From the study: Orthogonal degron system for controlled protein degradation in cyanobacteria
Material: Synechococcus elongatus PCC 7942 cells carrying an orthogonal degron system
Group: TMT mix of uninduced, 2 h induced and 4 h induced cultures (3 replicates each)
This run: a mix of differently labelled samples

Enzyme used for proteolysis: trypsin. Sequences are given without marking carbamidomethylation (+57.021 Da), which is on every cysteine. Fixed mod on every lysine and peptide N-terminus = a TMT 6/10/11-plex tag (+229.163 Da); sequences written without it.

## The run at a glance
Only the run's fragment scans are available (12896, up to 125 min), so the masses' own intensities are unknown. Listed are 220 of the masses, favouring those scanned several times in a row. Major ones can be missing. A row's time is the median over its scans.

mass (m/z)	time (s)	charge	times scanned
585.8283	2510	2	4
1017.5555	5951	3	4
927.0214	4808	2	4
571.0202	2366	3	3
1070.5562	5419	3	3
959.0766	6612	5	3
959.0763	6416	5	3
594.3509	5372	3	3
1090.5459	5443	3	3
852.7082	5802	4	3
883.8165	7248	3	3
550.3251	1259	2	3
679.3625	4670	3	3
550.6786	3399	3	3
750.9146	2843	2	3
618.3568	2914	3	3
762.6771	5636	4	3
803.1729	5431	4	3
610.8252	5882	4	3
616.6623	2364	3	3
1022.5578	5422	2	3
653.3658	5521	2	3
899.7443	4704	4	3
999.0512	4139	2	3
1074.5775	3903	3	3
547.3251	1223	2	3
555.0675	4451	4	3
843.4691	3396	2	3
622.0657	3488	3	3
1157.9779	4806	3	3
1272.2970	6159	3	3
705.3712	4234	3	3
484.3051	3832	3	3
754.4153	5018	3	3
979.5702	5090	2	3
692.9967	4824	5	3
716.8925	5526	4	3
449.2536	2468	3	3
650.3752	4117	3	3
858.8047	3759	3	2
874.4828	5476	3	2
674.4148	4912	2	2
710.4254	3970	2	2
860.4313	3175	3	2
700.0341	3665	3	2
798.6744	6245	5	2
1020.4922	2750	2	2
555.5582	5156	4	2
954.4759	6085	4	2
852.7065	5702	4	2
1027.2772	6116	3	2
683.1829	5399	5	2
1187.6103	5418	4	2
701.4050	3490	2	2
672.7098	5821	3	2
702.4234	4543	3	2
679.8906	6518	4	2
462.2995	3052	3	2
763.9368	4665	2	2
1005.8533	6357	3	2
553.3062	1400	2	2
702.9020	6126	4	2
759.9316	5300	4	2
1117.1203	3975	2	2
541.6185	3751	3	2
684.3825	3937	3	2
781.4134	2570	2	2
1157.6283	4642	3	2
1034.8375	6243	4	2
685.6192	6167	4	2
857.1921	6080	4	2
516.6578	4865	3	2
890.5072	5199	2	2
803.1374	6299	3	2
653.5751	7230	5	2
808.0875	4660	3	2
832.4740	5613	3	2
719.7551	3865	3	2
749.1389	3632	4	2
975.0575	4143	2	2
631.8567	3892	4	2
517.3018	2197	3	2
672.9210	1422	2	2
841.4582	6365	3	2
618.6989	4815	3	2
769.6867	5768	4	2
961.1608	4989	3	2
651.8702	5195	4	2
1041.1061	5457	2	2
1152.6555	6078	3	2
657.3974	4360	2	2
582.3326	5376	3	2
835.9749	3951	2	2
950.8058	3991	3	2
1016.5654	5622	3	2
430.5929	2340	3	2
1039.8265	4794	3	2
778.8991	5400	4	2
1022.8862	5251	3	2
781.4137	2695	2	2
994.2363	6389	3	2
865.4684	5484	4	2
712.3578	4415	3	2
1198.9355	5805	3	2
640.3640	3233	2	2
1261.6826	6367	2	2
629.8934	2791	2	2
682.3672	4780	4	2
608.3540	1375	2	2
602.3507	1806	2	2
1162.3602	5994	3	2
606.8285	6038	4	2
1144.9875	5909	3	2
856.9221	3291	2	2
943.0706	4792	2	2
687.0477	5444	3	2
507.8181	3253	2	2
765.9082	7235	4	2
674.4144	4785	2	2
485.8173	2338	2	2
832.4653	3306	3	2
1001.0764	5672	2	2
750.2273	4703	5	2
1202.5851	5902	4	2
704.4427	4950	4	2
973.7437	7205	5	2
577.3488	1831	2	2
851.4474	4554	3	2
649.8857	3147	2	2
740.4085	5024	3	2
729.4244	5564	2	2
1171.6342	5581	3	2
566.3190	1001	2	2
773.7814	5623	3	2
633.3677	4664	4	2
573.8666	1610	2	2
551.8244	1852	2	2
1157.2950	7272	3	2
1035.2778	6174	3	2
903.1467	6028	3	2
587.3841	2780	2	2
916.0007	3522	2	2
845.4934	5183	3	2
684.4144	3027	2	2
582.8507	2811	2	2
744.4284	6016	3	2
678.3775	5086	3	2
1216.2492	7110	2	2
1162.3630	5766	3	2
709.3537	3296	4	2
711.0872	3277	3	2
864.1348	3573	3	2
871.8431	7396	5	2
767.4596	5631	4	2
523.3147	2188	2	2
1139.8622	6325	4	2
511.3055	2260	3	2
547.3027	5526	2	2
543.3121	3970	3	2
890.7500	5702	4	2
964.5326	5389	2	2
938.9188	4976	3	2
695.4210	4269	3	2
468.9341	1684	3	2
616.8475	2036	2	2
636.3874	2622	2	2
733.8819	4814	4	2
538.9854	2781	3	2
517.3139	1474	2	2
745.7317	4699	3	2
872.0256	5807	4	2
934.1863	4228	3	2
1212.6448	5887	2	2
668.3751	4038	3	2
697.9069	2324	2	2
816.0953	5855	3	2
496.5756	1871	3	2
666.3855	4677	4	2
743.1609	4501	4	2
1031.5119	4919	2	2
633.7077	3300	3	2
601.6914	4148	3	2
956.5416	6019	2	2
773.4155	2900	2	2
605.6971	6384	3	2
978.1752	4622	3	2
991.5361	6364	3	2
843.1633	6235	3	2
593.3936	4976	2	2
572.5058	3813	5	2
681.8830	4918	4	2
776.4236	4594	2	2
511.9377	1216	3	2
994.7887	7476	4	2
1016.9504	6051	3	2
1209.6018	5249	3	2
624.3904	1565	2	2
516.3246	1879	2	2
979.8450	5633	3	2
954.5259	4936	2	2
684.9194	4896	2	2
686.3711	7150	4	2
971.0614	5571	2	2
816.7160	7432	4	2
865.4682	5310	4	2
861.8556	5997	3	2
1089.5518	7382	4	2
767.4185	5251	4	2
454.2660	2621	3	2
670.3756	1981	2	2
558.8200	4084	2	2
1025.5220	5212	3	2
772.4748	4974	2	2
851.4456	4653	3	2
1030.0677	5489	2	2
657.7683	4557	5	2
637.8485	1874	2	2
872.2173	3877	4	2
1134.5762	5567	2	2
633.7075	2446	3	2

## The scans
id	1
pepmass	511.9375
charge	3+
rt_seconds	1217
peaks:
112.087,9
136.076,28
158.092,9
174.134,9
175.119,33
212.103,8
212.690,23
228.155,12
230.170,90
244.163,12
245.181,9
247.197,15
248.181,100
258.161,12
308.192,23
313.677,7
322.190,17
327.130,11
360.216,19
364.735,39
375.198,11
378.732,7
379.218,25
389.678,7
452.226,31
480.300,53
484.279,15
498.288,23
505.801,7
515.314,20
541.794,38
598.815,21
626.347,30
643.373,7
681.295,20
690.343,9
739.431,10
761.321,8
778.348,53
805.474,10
Annotated peaks:
- y1 +R, 175.119
- y3 +NY, 452.226
- y5 +ND, 681.295
- y6 +P, 778.348
- y6^2, 389.678
- b2 +RE, 515.314
- b2^2, 258.161
- b3 +Q, 643.373
- b3^2, 322.190
- b4^2 +L, 378.732
- b6^2 +PN, 484.279
- b7^2 +D, 541.794
- b8^2 +N, 598.815
- y1-NH3, 158.092
- y6-NH3, 761.321
- b2-NH3, 498.288
- b3-NH3, 626.347
- b3-NH3^2, 313.677
- b4-NH3, 739.431
- int PN, 212.103
- int PND, 327.130
- imm(R-NH3), 112.087
- imm(Y), 136.076
- tag ion, 230.170
Top candidate: REQLPNDNYR
Conf.: confident, 99%
Source protein: Transcription termination/antitermination protein NusA (nusA, Q31LL7)

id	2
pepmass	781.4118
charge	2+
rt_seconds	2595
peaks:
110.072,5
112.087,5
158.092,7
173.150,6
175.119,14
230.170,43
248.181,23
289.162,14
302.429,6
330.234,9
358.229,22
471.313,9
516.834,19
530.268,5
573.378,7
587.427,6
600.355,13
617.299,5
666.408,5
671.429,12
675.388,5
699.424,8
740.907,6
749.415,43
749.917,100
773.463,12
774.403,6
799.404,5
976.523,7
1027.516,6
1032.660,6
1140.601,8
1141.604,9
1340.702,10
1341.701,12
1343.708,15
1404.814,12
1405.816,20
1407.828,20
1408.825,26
Annotated peaks:
- y1 +R, 175.119
- y6, 530.268
- y7 +S, 617.299
- b1 +Q, 358.229
- b2 +L, 471.313
- b3 +E, 600.355
- b4 +V, 699.424
- y1-NH3, 158.092
- y9-CH4SO, 799.404
- y11-CH4SO, 1027.516
- y12-CH4SO, 1140.601
- a1, 330.234
- a4, 671.429
- precursor-CH4SO^2, 749.415
- imm(R-NH3), 112.087
- tag ion, 230.170
- y12-CH4SO M+1, 1141.604
Top candidate: QLEVM[+15.9949]VSGPGSGR
Conf.: confident, 99%
Source protein: Small ribosomal subunit protein uS11 (rpsK, Q31L29)

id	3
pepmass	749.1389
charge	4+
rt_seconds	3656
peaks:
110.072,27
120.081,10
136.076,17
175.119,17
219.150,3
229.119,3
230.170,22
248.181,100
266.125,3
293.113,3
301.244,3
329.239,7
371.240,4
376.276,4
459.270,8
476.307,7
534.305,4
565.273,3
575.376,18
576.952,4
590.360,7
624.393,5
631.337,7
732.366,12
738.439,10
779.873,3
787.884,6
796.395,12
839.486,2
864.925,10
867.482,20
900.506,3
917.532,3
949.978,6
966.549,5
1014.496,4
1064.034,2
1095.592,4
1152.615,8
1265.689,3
Annotated peaks:
- y1 +R, 175.119
- y3 +PV, 371.240
- y4 +Y, 534.305
- y7 +LNR, 917.532
- y7^2, 459.270
- y10^2 +QTD, 631.337
- y12^2 +SD, 732.366
- y13^2 +Q, 796.395
- y14^2 +H, 864.925
- y14^3, 576.952
- y16^2 +GL, 949.978
- y17^2 +E, 1014.496
- y18^2 +V, 1064.034
- b1 +V, 329.239
- b2 +F, 476.307
- b3 +V, 575.376
- b4 +Y, 738.439
- b5 +E, 867.482
- b6 +V, 966.549
- b7 +E, 1095.592
- b8 +G, 1152.615
- b9 +L, 1265.689
- y7-NH3, 900.506
- y13-NH3^2, 787.884
- a1, 301.244
- a5, 839.486
- int EV, 229.119
- int HQ, 266.125
- int YE, 293.113
- imm(H), 110.072
- imm(F), 120.081
- imm(Y), 136.076
- tag ion, 230.170
Top candidate: VFVYEVEGLHQSDQTDLNRYPVR
Conf.: confident, 99%
Source protein: Phycocyanin linker protein 9K (Synpcc7942_1051, Q31PD8)

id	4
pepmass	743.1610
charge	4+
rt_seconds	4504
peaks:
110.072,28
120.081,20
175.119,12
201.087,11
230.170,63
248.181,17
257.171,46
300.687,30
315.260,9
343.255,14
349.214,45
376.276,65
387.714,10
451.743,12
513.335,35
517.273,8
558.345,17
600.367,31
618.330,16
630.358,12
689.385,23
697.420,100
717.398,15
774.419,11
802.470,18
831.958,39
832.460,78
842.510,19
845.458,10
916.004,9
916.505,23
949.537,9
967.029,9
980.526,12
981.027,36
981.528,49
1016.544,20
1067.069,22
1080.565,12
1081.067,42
Annotated peaks:
- y1 +K, 376.276
- y2 +H, 513.335
- y2^2, 257.171
- y3 +S, 600.367
- y3^2, 300.687
- y4 +P, 697.420
- y4^2, 349.214
- b1 +L, 343.255
- b3 +SQ, 558.345
- b4 +M, 689.385
- b5 +L, 802.470
- b6 +F, 949.537
- b12^2, 831.958
- b14^2 +PA, 916.004
- b15^2 +E, 980.526
- b17^2 +AE, 1080.565
- a1, 315.260
- int AE, 201.087
- imm(H), 110.072
- imm(F), 120.081
- tag ion, 230.170
Top candidate: LSQMLFVTLREDPAEAEIPSHK
Conf.: confident, 99%
Source protein: Proline--tRNA ligase (proS, Q31LT0)

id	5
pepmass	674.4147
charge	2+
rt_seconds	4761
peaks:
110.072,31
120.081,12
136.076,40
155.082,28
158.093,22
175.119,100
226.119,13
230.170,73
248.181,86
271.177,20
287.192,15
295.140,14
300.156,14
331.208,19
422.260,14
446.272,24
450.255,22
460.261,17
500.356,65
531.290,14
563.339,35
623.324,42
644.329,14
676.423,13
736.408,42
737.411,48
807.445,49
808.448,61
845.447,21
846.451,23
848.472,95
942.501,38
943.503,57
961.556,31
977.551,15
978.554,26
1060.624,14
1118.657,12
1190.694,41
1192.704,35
Annotated peaks:
- y1 +R, 175.119
- y4 +LVL, 500.356
- b1 +G, 287.192
- b2 +Y, 450.255
- b3 +L, 563.339
- b4 +L, 676.423
- b6 +GD, 848.472
- b7 +L, 961.556
- b8 +V, 1060.624
- y1-NH3, 158.093
- y2-NH3, 271.177
- a2, 422.260
- imm(Y), 136.076
- tag ion, 230.170
Top candidate: GYLLGDLVLR
Conf.: confident, 99%
Source protein: Protein GrpE (grpE, Q59984)
Likely also present: ETYLALGVPGASVAEGVR (3+), giving y3 331.208, b2 460.261, y5 531.290, b3 623.324, b4 736.408, b5 807.445, y9 845.447, y10 942.501, b7 977.551

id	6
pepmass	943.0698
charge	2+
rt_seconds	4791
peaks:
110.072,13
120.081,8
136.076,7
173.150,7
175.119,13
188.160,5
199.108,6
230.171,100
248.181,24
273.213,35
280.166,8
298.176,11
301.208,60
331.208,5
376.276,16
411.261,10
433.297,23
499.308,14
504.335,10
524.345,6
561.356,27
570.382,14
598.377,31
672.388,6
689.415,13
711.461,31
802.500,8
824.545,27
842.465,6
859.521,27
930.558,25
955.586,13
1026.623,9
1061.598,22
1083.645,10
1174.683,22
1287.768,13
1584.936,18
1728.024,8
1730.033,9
Annotated peaks:
- y1 +K, 376.276
- y2 +G, 433.297
- y3 +A, 504.335
- y4 +G, 561.356
- y5 +Q, 689.415
- y6 +L, 802.500
- y7 +G, 859.521
- y8 +A, 930.558
- y9 +M, 1061.598
- y10 +L, 1174.683
- y11 +I, 1287.768
- y14 +PTV, 1584.936
- b1 +A, 301.208
- b3 +PT, 499.308
- b4 +V, 598.377
- b5 +I, 711.461
- b6 +L, 824.545
- b7 +M, 955.586
- b8 +A, 1026.623
- b9 +G, 1083.645
- y5-NH3, 672.388
- a1, 273.213
- a4, 570.382
- int PT, 199.108
- int PTV-H2O, 280.166
- int PTV, 298.176
- int PTVI, 411.261
- int PTVIL, 524.345
- tag ion, 230.171
Top candidate: APTVILMAGLQGAGK
Conf.: confident, 99%
Source protein: Signal recognition particle protein (ffh, Q55311)

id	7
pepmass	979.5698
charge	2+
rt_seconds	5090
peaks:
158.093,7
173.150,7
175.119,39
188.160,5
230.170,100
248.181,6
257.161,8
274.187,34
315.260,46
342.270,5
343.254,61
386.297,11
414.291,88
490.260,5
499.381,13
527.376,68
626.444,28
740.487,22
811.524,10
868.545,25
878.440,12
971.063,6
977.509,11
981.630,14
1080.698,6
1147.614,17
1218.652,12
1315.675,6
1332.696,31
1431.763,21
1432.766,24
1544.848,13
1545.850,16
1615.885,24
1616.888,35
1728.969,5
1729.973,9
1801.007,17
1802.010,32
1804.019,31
Annotated peaks:
- y1 +R, 175.119
- y2 +V, 274.187
- y4 +SE, 490.260
- y8, 878.440
- y9 +V, 977.509
- y11 +GI, 1147.614
- y12 +A, 1218.652
- y13 +N, 1332.696
- y14 +V, 1431.763
- y15 +L, 1544.848
- y16 +A, 1615.885
- b1 +I, 343.254
- b2 +A, 414.291
- b3 +L, 527.376
- b4 +V, 626.444
- b5 +N, 740.487
- b6 +A, 811.524
- b7 +G, 868.545
- b8 +I, 981.630
- b9 +V, 1080.698
- y1-NH3, 158.093
- y2-NH3, 257.161
- y13-NH3, 1315.675
- a1, 315.260
- a2, 386.297
- a3, 499.381
- precursor-NH3^2, 971.063
- tag ion, 230.170
- y14 M+1, 1432.766
- y15 M+1, 1545.850
- y16 M+1, 1616.888
Top candidate: IALVNAGIVGMTVSEVR
Conf.: confident, 99%
Source protein: Nitrogen regulatory protein P-II (glnB, P0A3F4)

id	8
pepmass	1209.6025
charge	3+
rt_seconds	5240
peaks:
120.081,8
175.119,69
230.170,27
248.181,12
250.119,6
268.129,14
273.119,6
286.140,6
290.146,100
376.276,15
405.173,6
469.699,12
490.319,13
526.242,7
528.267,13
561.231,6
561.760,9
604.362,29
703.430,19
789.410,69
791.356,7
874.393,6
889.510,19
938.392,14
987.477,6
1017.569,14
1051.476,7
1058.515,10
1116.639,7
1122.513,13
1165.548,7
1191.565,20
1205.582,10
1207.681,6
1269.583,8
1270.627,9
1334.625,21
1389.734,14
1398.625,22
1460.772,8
Annotated peaks:
- y1 +K, 376.276
- y2 +N, 490.319
- y3 +N, 604.362
- y4 +V, 703.430
- y5 +W, 889.510
- y6 +Q, 1017.569
- y7 +V, 1116.639
- y10 +GDT, 1389.734
- y11 +A, 1460.772
- b6, 791.356
- b7 +M[+15.9949], 938.392
- b8 +L, 1051.476
- b9 +A, 1122.513
- b10 +F, 1269.583
- b11 +E, 1398.625
- b7-CH4SO, 874.393
- b8-CH4SO, 987.477
- b9-CH4SO, 1058.515
- b10-CH4SO, 1205.582
- b11-CH4SO, 1334.625
- int PST-H2O, 268.129
- int PST, 286.140
- int PSTIE, 528.267
- imm(F), 120.081
- tag ion, 230.170
Top candidate: M[+15.9949]GADNGM[+15.9949]LAFEPSTIEIQAGDTVQWVNNK
Conf.: confident, 99%
Source protein: Plastocyanin (petE, P55020)

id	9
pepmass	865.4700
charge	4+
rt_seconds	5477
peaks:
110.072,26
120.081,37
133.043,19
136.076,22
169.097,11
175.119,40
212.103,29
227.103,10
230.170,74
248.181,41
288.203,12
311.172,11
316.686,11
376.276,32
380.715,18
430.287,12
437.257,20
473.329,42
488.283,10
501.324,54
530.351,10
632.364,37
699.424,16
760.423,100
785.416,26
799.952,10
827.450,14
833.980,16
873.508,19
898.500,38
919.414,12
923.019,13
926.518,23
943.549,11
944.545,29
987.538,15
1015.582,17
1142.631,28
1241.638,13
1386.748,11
Annotated peaks:
- y1 +R, 175.119
- y4 +IAE, 488.283
- y7 +PAE, 785.416
- y8 +I, 898.500
- y11 +VED, 1241.638
- y12^2 +K, 799.952
- y14^2 +FV, 923.019
- y15^2 +E, 987.538
- y18^2 +PNV, 1142.631
- b2 +SI, 430.287
- b3 +A, 501.324
- b4 +M, 632.364
- b5 +Q, 760.423
- b6 +I, 873.508
- b7 +A, 944.545
- b8 +A, 1015.582
- a3, 473.329
- int PA, 169.097
- int PN, 212.103
- int PNV, 311.172
- imm(F), 120.081
- imm(C(cam)), 133.043
- tag ion, 230.170
Top candidate: SIAMQIAACPNVEFVKVEDIPAEIAER
Conf.: confident, 99%
Source protein: Elongation factor Ts (tsf, Q31K58)

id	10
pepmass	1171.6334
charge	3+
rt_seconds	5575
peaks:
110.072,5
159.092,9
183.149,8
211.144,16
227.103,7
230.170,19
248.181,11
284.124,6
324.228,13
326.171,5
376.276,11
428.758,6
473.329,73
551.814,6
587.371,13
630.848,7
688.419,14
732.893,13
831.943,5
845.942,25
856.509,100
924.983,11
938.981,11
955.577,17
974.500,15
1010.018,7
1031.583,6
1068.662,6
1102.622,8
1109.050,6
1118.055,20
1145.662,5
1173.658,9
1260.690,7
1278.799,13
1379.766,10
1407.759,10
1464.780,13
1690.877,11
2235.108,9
Annotated peaks:
- y1 +K, 376.276
- y2 +P, 473.329
- y3 +N, 587.371
- y4 +T, 688.419
- y6 +PA, 856.509
- y6^2, 428.758
- y7 +V, 955.577
- y8 +L, 1068.662
- y10 +PL, 1278.799
- b7, 1031.583
- b8 +A, 1102.622
- b8^2, 551.814
- b9 +A, 1173.658
- b10 +S, 1260.690
- b10^2, 630.848
- b11 +F, 1407.759
- b12 +G, 1464.780
- b12^2, 732.893
- b14 +PE, 1690.877
- b14^2, 845.942
- b15^2 +W, 938.981
- b16^2 +A, 974.500
- b17^2 +A, 1010.018
- b19 +TD, 2235.108
- b19^2, 1118.055
- b19-H2O^2, 1109.050
- a9, 1145.662
- a11, 1379.766
- int PL-CO, 183.149
- int PL, 211.144
- int PE, 227.103
- int GPE, 284.124
- int PLL, 324.228
- int DPL, 326.171
- imm(W), 159.092
- tag ion, 230.170
Top candidate: DRFQAALAASFGPEWAATDPLLVPATNPK
Conf.: confident, 99%
Source protein: Arginine--tRNA ligase (argS, Q8KPU9)

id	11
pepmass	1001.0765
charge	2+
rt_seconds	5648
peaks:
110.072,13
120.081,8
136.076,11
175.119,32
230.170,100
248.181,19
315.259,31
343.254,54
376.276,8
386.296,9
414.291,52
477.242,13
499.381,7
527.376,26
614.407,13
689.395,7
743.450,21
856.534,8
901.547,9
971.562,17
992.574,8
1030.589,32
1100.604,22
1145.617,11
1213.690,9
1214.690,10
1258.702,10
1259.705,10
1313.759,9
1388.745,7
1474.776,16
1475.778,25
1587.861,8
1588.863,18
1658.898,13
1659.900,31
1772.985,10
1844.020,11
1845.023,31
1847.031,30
Annotated peaks:
- y1 +R, 175.119
- y5, 477.242
- y7 +LV, 689.395
- y9 +IV, 901.547
- y10 +E, 1030.589
- y11 +D, 1145.617
- y12 +I, 1258.702
- y14 +SE, 1474.776
- y15 +L, 1587.861
- y16 +A, 1658.898
- b1 +L, 343.254
- b2 +A, 414.291
- b3 +L, 527.376
- b4 +S, 614.407
- b5 +E, 743.450
- b6 +I, 856.534
- b7 +D, 971.562
- b8 +E, 1100.604
- b9 +I, 1213.690
- a1, 315.259
- a2, 386.296
- a3, 499.381
- tag ion, 230.170
- b9 M+1, 1214.690
- y12 M+1, 1259.705
- y14 M+1, 1475.778
Top candidate: LALSEIDEIVLVGGSTR
Conf.: confident, 99%
Source protein: Chaperone protein dnaK2 (dnaK2, P50021)

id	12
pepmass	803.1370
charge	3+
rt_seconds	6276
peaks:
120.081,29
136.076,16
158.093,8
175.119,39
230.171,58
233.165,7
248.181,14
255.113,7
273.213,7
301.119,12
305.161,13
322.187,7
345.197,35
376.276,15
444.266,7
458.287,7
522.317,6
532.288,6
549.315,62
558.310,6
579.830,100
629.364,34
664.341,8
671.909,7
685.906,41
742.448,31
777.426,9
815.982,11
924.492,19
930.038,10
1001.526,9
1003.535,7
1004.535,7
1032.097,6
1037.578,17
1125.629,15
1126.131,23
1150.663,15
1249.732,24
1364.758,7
Annotated peaks:
- y1 +R, 175.119
- y2 +F, 322.187
- y4 +NI, 549.315
- y5 +D, 664.341
- y6 +I, 777.426
- y7 +F, 924.492
- y8 +L, 1037.578
- y9 +L, 1150.663
- y10 +V, 1249.732
- y11 +D, 1364.758
- y15^2, 1032.097
- b1 +D, 345.197
- b2 +V, 444.266
- b3 +N, 558.310
- b4^2 +K, 458.287
- b5^2 +Q, 522.317
- b6^2 +D, 579.830
- b7^2 +V, 629.364
- b8^2 +L, 685.906
- b9^2 +L, 742.448
- b10^2 +F, 815.982
- b12^2 +ID, 930.038
- y1-NH3, 158.093
- y2-NH3, 305.161
- y4-NH3, 532.288
- imm(F), 120.081
- tag ion, 230.171
Top candidate: DVNKQDVLLFIDNIFR
Conf.: fairly confident, 90%
Source protein: ATP synthase subunit beta (atpD, Q31KS4)

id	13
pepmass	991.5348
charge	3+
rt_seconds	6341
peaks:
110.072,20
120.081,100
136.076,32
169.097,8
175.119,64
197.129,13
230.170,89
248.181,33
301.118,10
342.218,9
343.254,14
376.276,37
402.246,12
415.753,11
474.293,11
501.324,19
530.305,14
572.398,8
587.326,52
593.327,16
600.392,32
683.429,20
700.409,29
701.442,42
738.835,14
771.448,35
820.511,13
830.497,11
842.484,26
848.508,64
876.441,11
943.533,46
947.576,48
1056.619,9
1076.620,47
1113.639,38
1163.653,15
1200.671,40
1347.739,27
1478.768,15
Annotated peaks:
- y1 +R, 175.119
- y4 +GAV, 402.246
- y6 +GA, 530.305
- y7 +G, 587.326
- y8 +L, 700.409
- y9 +A, 771.448
- y10 +A, 842.484
- y11 +T, 943.533
- y12 +L, 1056.619
- y13 +G, 1113.639
- y14 +S, 1200.671
- y15 +F, 1347.739
- b1 +L, 343.254
- b3 +GT, 501.324
- b4 +V, 600.392
- b5 +T, 701.442
- b6 +F, 848.508
- b7 +V, 947.576
- b8 +E, 1076.620
- b9 +S, 1163.653
- b14, 1478.768
- b5-H2O, 683.429
- b6-H2O, 830.497
- a4, 572.398
- a6, 820.511
- imm(F), 120.081
- tag ion, 230.170
Top candidate: LGTVTFVESSGGGGFFSGLTAALGGAGAVR
Conf.: confident, 99%
Source protein: Phycobiliprotein ApcE (apcE, P28035)

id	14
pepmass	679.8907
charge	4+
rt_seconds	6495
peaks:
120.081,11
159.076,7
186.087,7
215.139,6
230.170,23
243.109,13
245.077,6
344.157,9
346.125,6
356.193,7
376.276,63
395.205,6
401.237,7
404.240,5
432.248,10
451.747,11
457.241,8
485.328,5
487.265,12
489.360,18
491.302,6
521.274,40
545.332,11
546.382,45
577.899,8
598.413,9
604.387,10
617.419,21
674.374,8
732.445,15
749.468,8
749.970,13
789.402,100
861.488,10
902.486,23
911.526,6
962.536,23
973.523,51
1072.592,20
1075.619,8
Annotated peaks:
- y1 +K, 376.276
- y2 +L, 489.360
- y3 +G, 546.382
- y4 +A, 617.419
- y5 +D, 732.445
- y6 +E, 861.488
- y7 +T, 962.536
- y8 +I, 1075.619
- b2 +AM, 432.248
- b3 +L, 545.332
- b4 +E, 674.374
- b5 +D, 789.402
- b6 +I, 902.486
- b7 +A, 973.523
- b8 +V, 1072.592
- int TG, 159.076
- int GQ, 186.087
- int LT, 215.139
- int GGQ, 243.109
- int ED, 245.077
- int TGGQ, 344.157
- int TED, 346.125
- int GGQL, 356.193
- tag ion, 230.170
Top candidate: AMLEDIAVLTGGQLITEDAGLK
Conf.: confident, 99%
Source protein: Chaperonin GroEL (groEL, P22879)

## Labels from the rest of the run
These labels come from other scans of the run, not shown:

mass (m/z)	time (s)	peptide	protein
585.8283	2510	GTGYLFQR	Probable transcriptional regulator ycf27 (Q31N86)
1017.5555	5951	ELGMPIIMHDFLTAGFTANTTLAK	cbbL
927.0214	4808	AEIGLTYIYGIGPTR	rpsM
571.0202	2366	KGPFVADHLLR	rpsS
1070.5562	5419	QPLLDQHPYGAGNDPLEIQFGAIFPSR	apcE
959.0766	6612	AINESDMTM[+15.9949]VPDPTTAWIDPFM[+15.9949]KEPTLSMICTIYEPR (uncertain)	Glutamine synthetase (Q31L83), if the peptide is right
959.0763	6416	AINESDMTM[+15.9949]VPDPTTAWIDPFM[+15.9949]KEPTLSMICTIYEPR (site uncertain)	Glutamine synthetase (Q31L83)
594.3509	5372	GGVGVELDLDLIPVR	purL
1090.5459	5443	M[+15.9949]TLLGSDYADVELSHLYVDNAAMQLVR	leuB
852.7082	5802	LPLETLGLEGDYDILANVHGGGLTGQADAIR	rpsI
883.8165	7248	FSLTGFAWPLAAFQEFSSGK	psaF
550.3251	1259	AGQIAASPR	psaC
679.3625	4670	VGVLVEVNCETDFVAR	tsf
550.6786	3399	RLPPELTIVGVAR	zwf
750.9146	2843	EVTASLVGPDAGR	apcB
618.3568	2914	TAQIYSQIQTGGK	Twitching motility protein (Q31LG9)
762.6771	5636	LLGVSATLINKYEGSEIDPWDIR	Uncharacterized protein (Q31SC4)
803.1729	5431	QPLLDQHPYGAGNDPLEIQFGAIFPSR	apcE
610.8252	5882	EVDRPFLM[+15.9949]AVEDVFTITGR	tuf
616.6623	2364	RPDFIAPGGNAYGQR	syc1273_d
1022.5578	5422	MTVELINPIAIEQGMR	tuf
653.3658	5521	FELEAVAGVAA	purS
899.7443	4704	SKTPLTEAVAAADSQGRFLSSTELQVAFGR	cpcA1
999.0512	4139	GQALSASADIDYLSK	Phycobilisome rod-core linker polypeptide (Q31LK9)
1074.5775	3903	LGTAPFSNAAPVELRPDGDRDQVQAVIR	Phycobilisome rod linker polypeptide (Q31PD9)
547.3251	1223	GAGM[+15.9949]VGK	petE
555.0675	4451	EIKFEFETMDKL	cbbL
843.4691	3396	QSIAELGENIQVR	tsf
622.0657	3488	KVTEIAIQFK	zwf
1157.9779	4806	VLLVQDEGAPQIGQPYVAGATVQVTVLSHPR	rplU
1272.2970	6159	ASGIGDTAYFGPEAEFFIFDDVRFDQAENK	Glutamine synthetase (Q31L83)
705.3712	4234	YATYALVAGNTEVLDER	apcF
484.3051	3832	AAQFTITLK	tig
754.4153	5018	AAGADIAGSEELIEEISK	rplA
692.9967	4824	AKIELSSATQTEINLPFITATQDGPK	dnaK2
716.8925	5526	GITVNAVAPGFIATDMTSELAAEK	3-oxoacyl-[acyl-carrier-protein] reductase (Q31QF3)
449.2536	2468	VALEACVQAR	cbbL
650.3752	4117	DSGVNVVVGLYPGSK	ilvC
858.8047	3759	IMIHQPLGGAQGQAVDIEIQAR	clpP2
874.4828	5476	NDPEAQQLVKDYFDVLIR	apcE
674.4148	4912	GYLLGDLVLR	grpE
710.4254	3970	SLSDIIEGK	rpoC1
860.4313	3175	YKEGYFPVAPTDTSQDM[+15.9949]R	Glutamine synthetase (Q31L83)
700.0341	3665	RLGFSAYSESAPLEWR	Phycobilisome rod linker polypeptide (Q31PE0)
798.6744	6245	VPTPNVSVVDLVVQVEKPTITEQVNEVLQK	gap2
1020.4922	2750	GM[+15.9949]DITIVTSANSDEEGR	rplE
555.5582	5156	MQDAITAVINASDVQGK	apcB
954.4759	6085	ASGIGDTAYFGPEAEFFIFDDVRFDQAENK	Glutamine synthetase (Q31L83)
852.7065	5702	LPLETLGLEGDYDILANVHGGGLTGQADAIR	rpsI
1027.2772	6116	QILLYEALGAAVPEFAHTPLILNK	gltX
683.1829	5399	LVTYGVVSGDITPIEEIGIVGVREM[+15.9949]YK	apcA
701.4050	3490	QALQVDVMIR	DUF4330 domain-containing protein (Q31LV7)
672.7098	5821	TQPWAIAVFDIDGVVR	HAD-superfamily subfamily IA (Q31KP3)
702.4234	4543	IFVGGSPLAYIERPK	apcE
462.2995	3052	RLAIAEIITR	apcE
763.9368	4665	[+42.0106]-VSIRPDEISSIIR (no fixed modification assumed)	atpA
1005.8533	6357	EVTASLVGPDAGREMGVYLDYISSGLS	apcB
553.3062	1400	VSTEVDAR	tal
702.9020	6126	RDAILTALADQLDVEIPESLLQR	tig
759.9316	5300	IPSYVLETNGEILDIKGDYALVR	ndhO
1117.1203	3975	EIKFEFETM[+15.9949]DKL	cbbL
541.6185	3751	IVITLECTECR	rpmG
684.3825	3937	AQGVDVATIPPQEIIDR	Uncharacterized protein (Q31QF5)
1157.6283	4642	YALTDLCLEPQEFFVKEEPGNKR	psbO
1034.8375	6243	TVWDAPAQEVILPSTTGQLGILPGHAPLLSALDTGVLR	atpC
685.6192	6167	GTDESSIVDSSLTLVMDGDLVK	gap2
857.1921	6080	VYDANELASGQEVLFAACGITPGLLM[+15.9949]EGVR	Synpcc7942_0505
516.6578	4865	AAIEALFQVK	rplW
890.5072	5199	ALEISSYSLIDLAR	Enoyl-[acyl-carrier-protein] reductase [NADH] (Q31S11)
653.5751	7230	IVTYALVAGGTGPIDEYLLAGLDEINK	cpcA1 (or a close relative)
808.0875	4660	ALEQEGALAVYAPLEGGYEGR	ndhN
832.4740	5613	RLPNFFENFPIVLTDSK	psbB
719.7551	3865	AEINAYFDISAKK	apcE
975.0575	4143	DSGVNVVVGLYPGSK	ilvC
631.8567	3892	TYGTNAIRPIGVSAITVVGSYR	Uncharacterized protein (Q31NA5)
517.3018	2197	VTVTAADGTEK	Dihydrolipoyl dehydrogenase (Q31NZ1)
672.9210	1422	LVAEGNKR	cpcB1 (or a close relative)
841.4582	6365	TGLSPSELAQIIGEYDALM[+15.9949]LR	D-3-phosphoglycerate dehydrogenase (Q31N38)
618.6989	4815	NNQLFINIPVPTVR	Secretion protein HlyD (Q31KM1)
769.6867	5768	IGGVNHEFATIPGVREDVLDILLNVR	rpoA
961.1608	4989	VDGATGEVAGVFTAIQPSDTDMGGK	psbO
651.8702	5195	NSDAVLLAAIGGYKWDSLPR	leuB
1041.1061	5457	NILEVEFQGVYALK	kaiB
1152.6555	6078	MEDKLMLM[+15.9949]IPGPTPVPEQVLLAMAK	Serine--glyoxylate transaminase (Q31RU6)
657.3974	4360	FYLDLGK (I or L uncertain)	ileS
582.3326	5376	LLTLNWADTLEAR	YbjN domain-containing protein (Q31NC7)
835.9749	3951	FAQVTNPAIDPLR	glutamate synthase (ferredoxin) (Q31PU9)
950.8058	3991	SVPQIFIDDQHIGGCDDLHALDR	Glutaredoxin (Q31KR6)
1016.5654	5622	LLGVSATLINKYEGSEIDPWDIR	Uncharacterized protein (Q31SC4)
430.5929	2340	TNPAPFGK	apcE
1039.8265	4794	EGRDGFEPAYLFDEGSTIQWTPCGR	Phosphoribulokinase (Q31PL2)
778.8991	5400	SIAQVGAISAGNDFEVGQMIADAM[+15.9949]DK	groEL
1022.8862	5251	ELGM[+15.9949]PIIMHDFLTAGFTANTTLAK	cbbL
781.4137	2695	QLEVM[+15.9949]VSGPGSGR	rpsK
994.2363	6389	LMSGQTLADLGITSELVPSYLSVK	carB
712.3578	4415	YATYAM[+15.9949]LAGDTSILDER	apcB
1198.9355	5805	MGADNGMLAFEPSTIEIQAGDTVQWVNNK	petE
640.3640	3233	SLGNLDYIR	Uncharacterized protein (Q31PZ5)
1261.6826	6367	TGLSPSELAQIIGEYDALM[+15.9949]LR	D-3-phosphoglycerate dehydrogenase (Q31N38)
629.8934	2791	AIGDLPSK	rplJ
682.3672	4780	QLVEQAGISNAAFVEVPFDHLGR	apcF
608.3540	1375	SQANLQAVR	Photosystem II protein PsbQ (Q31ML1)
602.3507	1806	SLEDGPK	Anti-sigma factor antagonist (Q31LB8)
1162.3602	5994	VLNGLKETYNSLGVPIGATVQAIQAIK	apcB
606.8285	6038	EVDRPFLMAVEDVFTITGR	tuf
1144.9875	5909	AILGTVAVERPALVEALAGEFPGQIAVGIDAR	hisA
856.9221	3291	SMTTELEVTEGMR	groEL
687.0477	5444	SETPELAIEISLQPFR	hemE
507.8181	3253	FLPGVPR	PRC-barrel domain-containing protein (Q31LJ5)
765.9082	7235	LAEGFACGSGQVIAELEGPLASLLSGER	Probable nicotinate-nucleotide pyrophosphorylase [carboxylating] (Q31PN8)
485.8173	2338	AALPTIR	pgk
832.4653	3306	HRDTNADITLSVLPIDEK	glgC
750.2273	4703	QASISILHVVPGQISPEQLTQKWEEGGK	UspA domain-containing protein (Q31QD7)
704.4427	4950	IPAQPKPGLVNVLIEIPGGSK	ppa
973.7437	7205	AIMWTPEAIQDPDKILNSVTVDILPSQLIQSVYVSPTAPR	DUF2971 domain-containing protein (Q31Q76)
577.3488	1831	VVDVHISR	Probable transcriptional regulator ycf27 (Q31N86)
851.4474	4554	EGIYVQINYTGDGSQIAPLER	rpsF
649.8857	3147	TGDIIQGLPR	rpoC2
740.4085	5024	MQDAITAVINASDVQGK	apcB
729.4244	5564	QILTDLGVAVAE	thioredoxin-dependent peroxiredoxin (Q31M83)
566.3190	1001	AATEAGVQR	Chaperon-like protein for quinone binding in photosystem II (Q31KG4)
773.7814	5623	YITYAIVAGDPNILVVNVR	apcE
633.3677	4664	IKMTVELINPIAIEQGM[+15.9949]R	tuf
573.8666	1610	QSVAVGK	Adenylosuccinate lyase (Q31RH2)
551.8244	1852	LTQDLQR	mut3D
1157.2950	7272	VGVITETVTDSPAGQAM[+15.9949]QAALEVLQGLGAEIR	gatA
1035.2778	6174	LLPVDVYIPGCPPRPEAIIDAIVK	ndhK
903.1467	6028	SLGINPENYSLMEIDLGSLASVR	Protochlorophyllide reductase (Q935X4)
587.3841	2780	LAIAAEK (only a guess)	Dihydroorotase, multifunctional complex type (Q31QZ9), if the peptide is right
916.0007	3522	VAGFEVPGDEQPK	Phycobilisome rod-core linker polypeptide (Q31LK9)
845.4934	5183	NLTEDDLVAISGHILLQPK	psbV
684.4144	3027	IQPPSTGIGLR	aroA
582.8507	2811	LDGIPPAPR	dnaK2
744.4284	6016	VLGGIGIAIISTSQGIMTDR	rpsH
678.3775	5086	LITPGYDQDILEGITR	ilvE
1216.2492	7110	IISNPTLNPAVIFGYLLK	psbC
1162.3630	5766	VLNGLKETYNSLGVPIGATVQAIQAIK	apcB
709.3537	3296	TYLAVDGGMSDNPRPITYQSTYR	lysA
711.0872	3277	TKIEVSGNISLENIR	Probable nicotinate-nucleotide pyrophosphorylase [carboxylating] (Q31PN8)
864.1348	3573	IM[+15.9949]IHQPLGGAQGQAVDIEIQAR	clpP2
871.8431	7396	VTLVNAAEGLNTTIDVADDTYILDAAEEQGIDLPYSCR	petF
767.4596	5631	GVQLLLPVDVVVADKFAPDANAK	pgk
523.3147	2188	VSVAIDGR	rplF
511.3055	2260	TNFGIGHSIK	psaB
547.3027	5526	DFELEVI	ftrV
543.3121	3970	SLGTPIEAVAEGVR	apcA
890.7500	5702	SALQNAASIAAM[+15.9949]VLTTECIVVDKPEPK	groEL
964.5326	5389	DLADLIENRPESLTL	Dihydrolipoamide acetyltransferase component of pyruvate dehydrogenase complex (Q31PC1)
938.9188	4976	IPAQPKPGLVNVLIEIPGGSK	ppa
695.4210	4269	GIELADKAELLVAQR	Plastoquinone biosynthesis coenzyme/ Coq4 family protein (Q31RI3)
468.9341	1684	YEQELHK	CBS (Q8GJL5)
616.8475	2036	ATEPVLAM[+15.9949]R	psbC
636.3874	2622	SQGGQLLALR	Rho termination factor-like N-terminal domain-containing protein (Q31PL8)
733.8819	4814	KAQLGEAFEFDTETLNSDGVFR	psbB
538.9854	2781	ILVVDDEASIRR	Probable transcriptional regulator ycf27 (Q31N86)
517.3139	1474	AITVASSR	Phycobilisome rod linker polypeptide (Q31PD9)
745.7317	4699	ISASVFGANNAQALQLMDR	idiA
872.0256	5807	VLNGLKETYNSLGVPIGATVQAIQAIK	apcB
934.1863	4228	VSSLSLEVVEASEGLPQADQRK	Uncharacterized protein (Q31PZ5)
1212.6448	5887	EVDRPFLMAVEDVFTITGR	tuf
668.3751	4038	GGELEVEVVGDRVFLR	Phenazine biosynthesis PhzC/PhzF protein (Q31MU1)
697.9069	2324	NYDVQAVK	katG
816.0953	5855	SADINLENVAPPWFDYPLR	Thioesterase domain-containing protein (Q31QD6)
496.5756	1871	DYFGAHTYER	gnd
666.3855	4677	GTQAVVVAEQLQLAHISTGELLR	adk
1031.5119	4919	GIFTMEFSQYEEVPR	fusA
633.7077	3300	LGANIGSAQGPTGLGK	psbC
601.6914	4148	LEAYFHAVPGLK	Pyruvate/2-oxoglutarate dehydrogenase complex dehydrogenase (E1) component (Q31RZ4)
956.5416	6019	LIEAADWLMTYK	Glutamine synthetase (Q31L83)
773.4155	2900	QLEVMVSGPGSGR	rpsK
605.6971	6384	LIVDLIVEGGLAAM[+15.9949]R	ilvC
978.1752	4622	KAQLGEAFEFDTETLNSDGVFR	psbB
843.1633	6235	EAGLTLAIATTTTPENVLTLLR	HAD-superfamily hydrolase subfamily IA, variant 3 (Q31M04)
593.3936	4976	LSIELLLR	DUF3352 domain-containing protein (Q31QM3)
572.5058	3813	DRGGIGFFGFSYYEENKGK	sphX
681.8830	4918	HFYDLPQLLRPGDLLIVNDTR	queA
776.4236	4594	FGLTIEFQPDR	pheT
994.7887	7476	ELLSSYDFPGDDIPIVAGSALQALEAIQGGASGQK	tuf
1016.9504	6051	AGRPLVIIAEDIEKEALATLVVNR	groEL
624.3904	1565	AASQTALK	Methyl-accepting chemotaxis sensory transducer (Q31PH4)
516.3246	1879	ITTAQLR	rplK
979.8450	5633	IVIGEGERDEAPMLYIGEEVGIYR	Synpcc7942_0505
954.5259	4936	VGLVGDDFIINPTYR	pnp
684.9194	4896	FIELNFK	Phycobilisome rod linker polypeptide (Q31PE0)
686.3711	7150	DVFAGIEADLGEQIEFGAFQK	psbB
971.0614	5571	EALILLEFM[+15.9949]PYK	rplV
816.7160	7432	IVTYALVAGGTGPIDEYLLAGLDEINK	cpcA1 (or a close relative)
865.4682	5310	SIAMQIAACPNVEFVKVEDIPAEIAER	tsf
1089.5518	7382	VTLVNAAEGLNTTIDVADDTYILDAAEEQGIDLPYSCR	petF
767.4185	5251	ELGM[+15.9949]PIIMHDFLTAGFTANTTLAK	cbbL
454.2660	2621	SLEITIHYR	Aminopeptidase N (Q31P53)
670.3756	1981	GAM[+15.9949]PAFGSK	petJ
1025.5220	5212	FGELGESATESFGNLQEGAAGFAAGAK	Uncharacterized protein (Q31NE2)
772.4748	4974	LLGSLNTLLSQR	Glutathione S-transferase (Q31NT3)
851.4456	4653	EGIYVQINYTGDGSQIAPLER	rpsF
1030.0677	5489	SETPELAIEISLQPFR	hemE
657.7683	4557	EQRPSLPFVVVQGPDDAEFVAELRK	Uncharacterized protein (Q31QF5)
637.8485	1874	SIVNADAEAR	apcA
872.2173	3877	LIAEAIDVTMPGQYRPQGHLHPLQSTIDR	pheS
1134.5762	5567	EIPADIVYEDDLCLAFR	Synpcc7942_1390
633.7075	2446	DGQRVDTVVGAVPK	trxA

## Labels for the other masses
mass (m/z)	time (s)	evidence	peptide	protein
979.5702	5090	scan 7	IALVNAGIVGMTVSEVR	glnB
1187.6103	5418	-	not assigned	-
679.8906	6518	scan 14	AMLEDIAVLTGGQLITEDAGLK	groEL
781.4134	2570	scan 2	QLEVM[+15.9949]VSGPGSGR	rpsK
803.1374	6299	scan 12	DVNKQDVLLFIDNIFR	atpD
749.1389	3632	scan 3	VFVYEVEGLHQSDQTDLNRYPVR	Phycocyanin linker protein 9K (Q31PD8)
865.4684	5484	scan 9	SIAMQIAACPNVEFVKVEDIPAEIAER	tsf
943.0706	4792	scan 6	APTVILMAGLQGAGK	ffh
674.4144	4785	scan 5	GYLLGDLVLR	grpE
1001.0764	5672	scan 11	LALSEIDEIVLVGGSTR	dnaK2
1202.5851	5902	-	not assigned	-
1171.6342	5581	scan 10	DRFQAALAASFGPEWAATDPLLVPATNPK	argS
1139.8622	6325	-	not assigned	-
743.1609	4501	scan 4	LSQMLFVTLREDPAEAEIPSHK	proS
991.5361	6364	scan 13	LGTVTFVESSGGGGFFSGLTAALGGAGAVR	apcE
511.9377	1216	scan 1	REQLPNDNYR	nusA
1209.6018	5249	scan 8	M[+15.9949]GADNGM[+15.9949]LAFEPSTIEIQAGDTVQWVNNK	petE
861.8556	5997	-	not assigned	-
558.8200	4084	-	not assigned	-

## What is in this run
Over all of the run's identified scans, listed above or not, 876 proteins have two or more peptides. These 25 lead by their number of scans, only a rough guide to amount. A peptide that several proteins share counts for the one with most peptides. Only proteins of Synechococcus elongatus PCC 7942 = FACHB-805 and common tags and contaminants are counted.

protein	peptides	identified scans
C-phycocyanin beta subunit (cpcB1, P06539)	31	556
Elongation factor Tu (tuf, P33171)	33	225
C-phycocyanin alpha subunit (cpcA1, P13530)	20	222
Allophycocyanin beta chain (apcB, P06113)	20	180
Phycobiliprotein ApcE (apcE, P28035)	54	170
Allophycocyanin alpha chain (apcA, P06112)	22	169
Ribulose bisphosphate carboxylase large chain (cbbL, Q31NB3)	36	167
Chaperonin GroEL (groEL, P22879)	47	152
Glutamine synthetase (Synpcc7942_2156, Q31L83)	32	116
Phycobilisome rod-core linker polypeptide (Synpcc7942_2030, Q31LK9)	24	99
D-fructose 1,6-bisphosphatase class 2/sedoheptulose 1,7-bisphosphatase (Synpcc7942_0505, Q31QY2)	23	93
Phycobilisome rod linker polypeptide (Synpcc7942_1050, Q31PD9)	27	92
Chaperone protein dnaK2 (dnaK2, P50021)	38	89
Photosystem II extrinsic protein O (psbO, P11472)	23	87
Nitrogen regulatory protein P-II (glnB, P0A3F4)	10	86
ATPase (Synpcc7942_0260, Q31RM7)	52	83
Photosystem II CP47 reaction center protein (psbB, P31094)	21	76
DNA-directed RNA polymerase subunit beta' (rpoC2, Q31N15)	53	75
Elongation factor G (fusA, Q31PV4)	32	72
Ferredoxin--NADP reductase (Synpcc7942_0978, Q31PL1)	25	68
DNA-directed RNA polymerase subunit beta (rpoB, Q31N17)	46	66
ATP synthase subunit beta (atpD, Q31KS4)	30	66
Glyceraldehyde-3-phosphate dehydrogenase (gap2, Q9R6W2)	23	63
Trigger factor (tig, Q935Z3)	25	56
Ketol-acid reductoisomerase (NADP(+)) (ilvC, Q31MY7)	22	55